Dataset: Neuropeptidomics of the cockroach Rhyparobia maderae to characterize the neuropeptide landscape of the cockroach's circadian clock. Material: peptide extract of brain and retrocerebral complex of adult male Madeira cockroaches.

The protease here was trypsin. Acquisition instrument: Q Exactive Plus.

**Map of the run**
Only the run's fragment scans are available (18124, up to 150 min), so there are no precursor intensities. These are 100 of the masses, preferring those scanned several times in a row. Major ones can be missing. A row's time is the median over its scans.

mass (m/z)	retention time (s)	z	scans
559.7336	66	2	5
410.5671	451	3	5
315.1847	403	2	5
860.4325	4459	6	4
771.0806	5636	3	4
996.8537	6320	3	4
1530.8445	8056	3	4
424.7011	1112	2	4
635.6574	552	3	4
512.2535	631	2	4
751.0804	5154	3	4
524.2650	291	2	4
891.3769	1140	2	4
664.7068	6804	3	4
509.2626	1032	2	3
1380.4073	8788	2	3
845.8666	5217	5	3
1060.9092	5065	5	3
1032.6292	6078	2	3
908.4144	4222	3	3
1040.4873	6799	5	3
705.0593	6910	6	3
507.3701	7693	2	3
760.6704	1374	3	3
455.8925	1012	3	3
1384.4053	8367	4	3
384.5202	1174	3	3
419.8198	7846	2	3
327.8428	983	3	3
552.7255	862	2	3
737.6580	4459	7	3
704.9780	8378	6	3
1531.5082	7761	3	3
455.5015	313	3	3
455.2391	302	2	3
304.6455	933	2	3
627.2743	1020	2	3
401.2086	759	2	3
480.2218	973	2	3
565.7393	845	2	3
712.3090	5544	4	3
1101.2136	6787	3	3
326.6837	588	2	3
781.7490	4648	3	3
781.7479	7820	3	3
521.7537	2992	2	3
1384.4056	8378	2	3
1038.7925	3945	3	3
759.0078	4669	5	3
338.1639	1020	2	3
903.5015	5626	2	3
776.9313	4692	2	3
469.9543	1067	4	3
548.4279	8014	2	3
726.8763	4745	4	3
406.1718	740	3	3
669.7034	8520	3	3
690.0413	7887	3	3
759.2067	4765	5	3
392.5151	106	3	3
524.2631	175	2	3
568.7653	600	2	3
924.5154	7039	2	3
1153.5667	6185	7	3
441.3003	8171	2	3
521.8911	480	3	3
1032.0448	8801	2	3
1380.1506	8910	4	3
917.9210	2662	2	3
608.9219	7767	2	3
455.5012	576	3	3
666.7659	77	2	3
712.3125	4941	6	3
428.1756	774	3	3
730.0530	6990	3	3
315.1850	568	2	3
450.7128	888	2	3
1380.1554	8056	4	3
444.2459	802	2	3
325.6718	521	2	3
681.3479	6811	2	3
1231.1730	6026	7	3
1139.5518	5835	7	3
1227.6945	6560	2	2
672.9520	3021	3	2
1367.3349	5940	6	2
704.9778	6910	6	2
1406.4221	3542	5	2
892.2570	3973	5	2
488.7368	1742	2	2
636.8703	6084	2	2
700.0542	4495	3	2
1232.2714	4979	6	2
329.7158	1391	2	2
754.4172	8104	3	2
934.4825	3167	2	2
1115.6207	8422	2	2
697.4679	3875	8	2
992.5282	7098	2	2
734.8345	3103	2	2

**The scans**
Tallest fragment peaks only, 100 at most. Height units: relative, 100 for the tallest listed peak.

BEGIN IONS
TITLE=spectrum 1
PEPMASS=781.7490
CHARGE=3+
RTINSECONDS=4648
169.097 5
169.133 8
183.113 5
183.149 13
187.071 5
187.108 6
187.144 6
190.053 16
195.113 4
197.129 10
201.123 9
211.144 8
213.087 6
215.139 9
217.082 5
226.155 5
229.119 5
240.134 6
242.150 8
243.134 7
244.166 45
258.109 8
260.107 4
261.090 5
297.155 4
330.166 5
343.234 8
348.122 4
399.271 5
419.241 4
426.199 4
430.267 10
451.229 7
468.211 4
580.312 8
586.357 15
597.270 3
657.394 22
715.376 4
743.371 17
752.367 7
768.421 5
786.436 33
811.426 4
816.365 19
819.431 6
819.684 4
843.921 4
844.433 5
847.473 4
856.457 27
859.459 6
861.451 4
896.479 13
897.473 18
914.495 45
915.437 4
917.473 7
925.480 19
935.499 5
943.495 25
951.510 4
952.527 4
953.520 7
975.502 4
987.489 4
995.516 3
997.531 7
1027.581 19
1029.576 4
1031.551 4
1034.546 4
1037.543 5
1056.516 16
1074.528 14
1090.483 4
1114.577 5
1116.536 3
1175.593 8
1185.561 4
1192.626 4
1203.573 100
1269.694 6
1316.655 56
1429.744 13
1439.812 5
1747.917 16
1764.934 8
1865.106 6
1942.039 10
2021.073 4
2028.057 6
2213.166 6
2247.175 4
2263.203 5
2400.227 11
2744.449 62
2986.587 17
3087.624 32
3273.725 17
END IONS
Fragment matches: int. VS-H2O at 169.097 | int. VP-CO at 169.133 | b2-H2O at 183.113 | int. VS at 187.108 | int. VP at 197.129 | b2 at 201.123 | int. EL-CO at 215.139 | y2-H2O at 226.155 | int. LQ at 242.150 | int. EL at 243.134 | y2 at 244.166 | int. QE at 258.109 | int. ME at 261.090 | y3 at 343.234 | int. SME at 348.122 | y4 at 430.267 | b5 at 580.312 | y6 at 586.357 | y7 at 657.394 | b12++ at 715.376 | b6 at 743.371 | y8-H2O at 768.421 | y8 at 786.436 | b14++ at 843.921 | b7 at 856.457 | y9-H2O at 896.479 | y9-NH3 at 897.473 | y9 at 914.495 | b8-H2O at 925.480 | b8 at 943.495 | y10 at 1027.581 | b9-H2O at 1056.516 | b9 at 1074.528 | b10-H2O at 1185.561 | b10 at 1203.573 | y12 at 1269.694 | b11 at 1316.655 | b12 at 1429.744
Matches:
* LSLHEYLSMELLQEAGVSVPK (almost certain)

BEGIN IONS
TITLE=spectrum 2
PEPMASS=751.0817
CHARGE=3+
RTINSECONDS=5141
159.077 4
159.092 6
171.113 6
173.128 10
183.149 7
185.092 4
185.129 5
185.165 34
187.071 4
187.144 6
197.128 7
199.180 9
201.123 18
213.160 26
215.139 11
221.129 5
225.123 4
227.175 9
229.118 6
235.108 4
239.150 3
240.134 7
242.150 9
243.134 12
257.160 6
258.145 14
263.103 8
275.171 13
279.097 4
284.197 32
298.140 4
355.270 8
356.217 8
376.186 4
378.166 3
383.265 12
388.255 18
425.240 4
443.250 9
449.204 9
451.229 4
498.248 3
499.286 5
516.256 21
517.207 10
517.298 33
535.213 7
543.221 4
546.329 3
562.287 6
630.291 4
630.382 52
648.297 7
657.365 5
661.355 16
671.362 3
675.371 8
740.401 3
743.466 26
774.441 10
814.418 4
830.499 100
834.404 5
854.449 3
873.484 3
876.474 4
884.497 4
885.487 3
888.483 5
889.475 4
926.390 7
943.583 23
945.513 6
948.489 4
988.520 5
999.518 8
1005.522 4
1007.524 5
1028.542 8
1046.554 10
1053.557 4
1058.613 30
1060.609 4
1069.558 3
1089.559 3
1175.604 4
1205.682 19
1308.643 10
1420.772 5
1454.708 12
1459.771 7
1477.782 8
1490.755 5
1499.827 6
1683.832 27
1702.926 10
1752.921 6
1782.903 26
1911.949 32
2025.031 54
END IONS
Fragment matches: int. GT at 159.077 | int. AV at 171.113 | int. IS-CO at 173.128 | int. IA at 185.129 | a2 at 185.165 | int. IL-CO at 199.180 | int. IS at 201.123 | b2 at 213.160 | int. LE-CO at 215.139 | int. LE-H2O at 225.123 | int. IL at 227.175 | int. DL at 229.118 | int. FD-CO at 235.108 | int. IQ at 242.150 | int. LE at 243.134 | y2-H2O at 257.160 | y2-NH3 at 258.145 | int. FD at 263.103 | y2 at 275.171 | int. YD at 279.097 | b3 at 284.197 | a4 at 355.270 | int. ILE at 356.217 | int. FDI at 376.186 | int. VYD at 378.166 | b4 at 383.265 | y3 at 388.255 | int. SILE at 443.250 | int. AVYD at 449.204 | y4-H2O at 499.286 | y4 at 517.298 | b5 at 546.329 | y5 at 630.382 | b6 at 661.355 | y6 at 743.466 | b7 at 774.441 | y7 at 830.499 | b9 at 888.483 | y8 at 943.583 | b10 at 945.513 | b11-H2O at 1028.542 | b11 at 1046.554 | y9 at 1058.613 | b12-H2O at 1175.604 | y10 at 1205.682 | b13 at 1308.643 | y13 at 1420.772 | y14-H2O at 1459.771 | y14 at 1477.782 | b15-H2O at 1490.755
Matches:
* VIAVYDLGGGTFDISILEIQK (almost certain)

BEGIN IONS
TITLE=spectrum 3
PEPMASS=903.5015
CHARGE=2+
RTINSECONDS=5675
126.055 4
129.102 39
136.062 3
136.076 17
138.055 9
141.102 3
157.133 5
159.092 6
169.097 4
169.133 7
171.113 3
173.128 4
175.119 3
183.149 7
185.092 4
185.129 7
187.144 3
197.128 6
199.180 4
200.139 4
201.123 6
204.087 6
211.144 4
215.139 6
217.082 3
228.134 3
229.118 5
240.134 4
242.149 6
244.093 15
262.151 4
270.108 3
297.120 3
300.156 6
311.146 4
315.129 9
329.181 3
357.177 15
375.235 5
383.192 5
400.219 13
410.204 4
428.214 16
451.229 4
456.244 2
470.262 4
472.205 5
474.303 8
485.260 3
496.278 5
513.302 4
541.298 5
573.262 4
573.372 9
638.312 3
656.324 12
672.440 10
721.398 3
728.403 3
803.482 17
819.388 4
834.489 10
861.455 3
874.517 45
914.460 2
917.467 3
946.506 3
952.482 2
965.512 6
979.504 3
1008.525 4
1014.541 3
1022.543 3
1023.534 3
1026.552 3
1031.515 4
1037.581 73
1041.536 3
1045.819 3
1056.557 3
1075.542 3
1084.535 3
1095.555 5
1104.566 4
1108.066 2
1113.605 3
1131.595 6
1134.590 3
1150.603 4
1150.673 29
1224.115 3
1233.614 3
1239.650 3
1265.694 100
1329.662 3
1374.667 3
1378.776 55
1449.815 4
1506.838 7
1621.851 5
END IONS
Fragment matches: immonium Y at 136.076 | a2 at 157.133 | int. LS-CO at 173.128 | y1 at 175.119 | b2 at 185.129 | int. LS at 201.123 | int. ID at 229.118 | int. GAI at 242.149 | int. ADG at 244.093 | y2 at 262.151 | b3 at 300.156 | int. ADGA at 315.129 | a4 at 329.181 | b4 at 357.177 | y3 at 375.235 | a5 at 400.219 | b5-H2O at 410.204 | b5 at 428.214 | y4 at 474.303 | a6 at 513.302 | b6 at 541.298 | y5 at 573.372 | b7-H2O at 638.312 | b7 at 656.324 | y6 at 672.440 | y7 at 803.482 | y8 at 874.517 | b9-H2O at 914.460 | y9 at 1037.581 | y10 at 1150.673 | b12 at 1233.614 | y11 at 1265.694 | y12 at 1378.776 | y13 at 1449.815 | y14 at 1506.838 | y15 at 1621.851
Matches:
* LADGAIDLYAMVVVLSR (almost certain)

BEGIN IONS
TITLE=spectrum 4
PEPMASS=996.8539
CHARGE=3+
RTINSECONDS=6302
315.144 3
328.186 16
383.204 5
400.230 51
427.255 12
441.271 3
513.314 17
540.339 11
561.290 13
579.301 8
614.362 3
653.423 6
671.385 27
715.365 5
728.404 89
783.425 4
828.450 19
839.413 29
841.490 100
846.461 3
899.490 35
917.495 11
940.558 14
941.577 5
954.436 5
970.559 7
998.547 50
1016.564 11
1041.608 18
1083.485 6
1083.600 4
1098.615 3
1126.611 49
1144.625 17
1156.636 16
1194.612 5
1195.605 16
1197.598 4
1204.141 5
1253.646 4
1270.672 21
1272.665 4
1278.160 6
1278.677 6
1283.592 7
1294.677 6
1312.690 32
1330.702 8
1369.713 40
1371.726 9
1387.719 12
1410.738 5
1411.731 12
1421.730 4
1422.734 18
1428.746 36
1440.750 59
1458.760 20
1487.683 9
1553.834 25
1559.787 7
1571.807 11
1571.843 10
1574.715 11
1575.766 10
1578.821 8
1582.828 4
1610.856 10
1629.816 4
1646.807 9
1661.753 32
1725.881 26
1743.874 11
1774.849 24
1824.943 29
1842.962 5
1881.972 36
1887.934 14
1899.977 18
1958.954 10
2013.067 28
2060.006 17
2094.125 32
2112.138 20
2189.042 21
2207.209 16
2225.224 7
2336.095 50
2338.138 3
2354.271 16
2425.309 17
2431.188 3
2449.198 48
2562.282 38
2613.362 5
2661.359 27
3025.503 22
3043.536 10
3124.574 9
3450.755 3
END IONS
Fragment matches: b3 at 328.186 | b4 at 427.255 | b5 at 540.339 | b6 at 653.423 | y7 at 839.413 | y8 at 954.436 | y9 at 1083.485 | b10-H2O at 1083.600 | y11 at 1283.592 | y26-NH3++ at 1428.746 | y13 at 1487.683 | y14 at 1574.715 | y15 at 1661.753 | y16 at 1774.849 | y17 at 1887.934 | y18 at 1958.954 | y19 at 2060.006 | y20 at 2189.042 | y21 at 2336.095 | y22-H2O at 2431.188 | y22 at 2449.198 | y23 at 2562.282 | b24 at 2613.362 | y24 at 2661.359
Matches:
* DLVVLLFETALLSSGFSLEDPQTHSNR (almost certain)

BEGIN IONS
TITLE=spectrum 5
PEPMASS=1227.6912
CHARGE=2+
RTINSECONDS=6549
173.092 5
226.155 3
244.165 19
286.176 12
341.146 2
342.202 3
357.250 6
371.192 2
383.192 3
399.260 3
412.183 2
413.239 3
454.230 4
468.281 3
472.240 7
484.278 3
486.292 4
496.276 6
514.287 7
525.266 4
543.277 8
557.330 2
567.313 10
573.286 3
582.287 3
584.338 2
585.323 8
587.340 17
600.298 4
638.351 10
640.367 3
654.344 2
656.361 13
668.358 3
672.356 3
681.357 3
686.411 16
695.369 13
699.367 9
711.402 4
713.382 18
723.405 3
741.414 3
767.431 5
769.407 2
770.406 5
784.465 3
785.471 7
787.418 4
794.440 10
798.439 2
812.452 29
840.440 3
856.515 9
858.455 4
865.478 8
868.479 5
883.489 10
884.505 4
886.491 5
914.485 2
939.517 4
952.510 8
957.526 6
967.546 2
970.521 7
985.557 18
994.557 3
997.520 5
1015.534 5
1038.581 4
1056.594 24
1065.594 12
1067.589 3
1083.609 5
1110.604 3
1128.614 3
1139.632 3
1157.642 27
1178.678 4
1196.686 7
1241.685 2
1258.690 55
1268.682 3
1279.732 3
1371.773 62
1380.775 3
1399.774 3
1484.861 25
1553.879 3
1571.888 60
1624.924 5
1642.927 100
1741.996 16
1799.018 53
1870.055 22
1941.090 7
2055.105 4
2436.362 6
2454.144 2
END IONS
Fragment matches: b2 at 173.092 | y2-H2O at 226.155 | y2 at 244.165 | b3 at 286.176 | int. LLD at 342.202 | y3 at 357.250 | int. LDAA at 371.192 | b4 at 399.260 | int. ALLD at 413.239 | y4-H2O at 468.281 | y4 at 486.292 | b5-H2O at 496.276 | b5 at 514.287 | a6 at 557.330 | b6-H2O at 567.313 | b6 at 585.323 | y5 at 587.340 | b7-H2O at 638.351 | b7 at 656.361 | y6 at 686.411 | b8-H2O at 695.369 | b8 at 713.382 | y7 at 785.471 | b9-H2O at 794.440 | b9 at 812.452 | y8 at 856.515 | b10-H2O at 865.478 | b10 at 883.489 | b11-H2O at 952.510 | y9-H2O at 967.546 | b11 at 970.521 | y9 at 985.557 | y10-H2O at 1038.581 | y10 at 1056.594 | b12-H2O at 1065.594 | b12 at 1083.609 | y11-H2O at 1139.632 | y11 at 1157.642 | b13-H2O at 1178.678 | b13 at 1196.686 | y12 at 1258.690 | b14-H2O at 1279.732 | y13 at 1371.773 | b15-H2O at 1380.775 | y14 at 1484.861 | y15-H2O at 1553.879 | y15 at 1571.888 | y16-H2O at 1624.924 | y16 at 1642.927 | y17 at 1741.996 | y18 at 1799.018 | y19 at 1870.055 | y20 at 1941.090
Matches:
* TALLDAAGVASLLTTAEAVVTEIPK (almost certain)

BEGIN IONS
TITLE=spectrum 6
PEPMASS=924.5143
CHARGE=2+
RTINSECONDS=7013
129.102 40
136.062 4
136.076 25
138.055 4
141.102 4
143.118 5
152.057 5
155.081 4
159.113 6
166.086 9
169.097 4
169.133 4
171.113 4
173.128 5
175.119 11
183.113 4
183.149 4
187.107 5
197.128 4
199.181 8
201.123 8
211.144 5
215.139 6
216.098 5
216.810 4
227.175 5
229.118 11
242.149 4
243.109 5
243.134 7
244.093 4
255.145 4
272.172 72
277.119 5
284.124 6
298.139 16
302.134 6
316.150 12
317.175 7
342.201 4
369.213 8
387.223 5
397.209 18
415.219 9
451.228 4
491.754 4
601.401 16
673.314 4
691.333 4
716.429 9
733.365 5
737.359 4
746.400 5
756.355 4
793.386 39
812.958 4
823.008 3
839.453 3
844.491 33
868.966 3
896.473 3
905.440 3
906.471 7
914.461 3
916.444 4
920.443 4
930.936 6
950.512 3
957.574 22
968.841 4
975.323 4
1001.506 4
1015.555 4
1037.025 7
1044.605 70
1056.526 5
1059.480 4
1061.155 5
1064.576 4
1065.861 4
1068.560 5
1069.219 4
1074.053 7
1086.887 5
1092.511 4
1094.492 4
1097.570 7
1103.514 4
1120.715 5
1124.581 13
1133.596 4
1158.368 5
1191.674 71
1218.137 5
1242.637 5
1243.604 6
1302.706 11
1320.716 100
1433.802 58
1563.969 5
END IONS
Fragment matches: int. SV-CO at 159.113 | int. SV-H2O at 169.097 | y1 at 175.119 | int. SV at 187.107 | int. LL-CO at 199.181 | a2 at 201.123 | int. IE-CO at 215.139 | int. QD-CO at 216.098 | int. LL at 227.175 | b2 at 229.118 | int. IQ at 242.149 | int. IE at 243.134 | int. QD at 244.093 | int. EF at 277.119 | int. DSV-H2O at 284.124 | b3-H2O at 298.139 | int. DSV at 302.134 | b3 at 316.150 | int. VIE at 342.201 | a4 at 387.223 | b4-H2O at 397.209 | b4 at 415.219 | y5 at 601.401 | y6 at 716.429 | y7 at 844.491 | y8 at 957.574 | y9 at 1044.605 | y10 at 1191.674 | y11-H2O at 1302.706 | y11 at 1320.716 | y12 at 1433.802
Matches:
* LDSVIEFSIQDSLLIR (almost certain)

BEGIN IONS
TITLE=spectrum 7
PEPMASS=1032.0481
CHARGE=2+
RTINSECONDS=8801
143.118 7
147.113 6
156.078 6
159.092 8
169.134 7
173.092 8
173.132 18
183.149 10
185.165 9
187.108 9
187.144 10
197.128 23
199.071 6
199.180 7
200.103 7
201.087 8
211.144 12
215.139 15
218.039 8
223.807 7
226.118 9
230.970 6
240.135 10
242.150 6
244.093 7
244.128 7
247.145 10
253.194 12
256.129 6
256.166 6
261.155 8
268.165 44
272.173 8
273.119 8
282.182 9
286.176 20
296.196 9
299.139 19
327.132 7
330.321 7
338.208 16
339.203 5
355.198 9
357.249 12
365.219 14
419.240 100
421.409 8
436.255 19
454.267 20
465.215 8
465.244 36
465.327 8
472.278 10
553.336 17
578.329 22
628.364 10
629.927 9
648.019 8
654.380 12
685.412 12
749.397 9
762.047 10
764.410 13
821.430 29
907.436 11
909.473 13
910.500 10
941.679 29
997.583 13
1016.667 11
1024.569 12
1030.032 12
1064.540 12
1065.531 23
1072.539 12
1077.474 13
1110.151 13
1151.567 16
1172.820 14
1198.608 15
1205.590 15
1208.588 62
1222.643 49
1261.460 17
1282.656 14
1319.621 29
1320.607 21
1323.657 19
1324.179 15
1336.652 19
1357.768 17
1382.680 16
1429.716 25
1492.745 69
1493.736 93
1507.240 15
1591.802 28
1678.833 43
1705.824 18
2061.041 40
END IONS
Fragment matches: y1 at 147.113 | immonium W at 159.092 | a2 at 187.144 | b2-H2O at 197.128 | b2 at 215.139 | y2-NH3 at 244.128 | int. VGV at 256.166 | y2 at 261.155 | b3-H2O at 268.165 | int. QGS at 273.119 | b3 at 286.176 | b5-H2O at 454.267 | y4 at 465.244 | b5 at 472.278 | b6-H2O at 553.336 | y5 at 578.329 | b7 at 628.364 | y6 at 764.410 | y7 at 821.430 | y9 at 1064.540 | y10 at 1151.567 | y11 at 1208.588 | b14-NH3 at 1282.656 | y12-NH3 at 1319.621 | y12 at 1336.652 | y14 at 1492.745 | y14 isotope at 1493.736 | y15 at 1591.802 | y16 at 1678.833
Matches:
* LTAVSVGVQGSGWGWLGFNK (almost certain)

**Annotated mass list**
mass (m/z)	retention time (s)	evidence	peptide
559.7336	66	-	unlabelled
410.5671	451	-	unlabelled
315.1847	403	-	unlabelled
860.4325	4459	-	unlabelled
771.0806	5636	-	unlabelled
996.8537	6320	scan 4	DLVVLLFETALLSSGFSLEDPQTHSNR
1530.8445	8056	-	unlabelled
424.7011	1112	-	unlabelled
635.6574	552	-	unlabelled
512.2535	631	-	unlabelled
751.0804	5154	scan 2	VIAVYDLGGGTFDISILEIQK
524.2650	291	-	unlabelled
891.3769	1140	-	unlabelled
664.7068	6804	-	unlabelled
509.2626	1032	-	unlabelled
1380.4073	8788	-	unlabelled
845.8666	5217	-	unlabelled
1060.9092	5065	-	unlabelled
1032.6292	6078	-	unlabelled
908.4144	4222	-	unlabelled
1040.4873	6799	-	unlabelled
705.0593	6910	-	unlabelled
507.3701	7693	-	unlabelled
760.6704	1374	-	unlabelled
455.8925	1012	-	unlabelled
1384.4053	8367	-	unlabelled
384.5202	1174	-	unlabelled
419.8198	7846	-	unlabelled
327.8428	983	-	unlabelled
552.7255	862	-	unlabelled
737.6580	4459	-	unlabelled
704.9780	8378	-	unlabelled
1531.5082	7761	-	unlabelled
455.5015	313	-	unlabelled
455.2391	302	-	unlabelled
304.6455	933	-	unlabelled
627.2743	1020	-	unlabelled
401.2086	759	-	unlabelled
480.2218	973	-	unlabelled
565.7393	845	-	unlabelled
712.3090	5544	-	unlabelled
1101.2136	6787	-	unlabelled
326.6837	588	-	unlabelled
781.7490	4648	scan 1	LSLHEYLSMELLQEAGVSVPK
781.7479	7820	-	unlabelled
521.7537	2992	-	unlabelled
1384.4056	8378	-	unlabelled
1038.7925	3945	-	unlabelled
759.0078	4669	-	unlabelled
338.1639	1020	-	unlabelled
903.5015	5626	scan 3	LADGAIDLYAMVVVLSR
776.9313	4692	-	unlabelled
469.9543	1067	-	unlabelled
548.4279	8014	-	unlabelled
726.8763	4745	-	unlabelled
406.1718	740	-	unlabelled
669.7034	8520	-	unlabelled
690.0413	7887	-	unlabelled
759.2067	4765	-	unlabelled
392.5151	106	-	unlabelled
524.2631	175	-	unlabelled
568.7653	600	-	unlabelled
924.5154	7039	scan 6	LDSVIEFSIQDSLLIR
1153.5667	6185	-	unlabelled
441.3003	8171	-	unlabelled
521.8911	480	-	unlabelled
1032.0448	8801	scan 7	LTAVSVGVQGSGWGWLGFNK
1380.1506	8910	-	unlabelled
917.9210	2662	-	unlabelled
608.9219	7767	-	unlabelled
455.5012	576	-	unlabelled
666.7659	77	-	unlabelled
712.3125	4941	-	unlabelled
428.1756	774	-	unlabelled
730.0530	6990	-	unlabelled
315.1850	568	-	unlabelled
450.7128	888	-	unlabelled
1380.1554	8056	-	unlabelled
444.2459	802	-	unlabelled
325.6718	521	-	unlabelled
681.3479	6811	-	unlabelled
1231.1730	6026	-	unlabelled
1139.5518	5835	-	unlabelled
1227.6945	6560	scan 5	TALLDAAGVASLLTTAEAVVTEIPK
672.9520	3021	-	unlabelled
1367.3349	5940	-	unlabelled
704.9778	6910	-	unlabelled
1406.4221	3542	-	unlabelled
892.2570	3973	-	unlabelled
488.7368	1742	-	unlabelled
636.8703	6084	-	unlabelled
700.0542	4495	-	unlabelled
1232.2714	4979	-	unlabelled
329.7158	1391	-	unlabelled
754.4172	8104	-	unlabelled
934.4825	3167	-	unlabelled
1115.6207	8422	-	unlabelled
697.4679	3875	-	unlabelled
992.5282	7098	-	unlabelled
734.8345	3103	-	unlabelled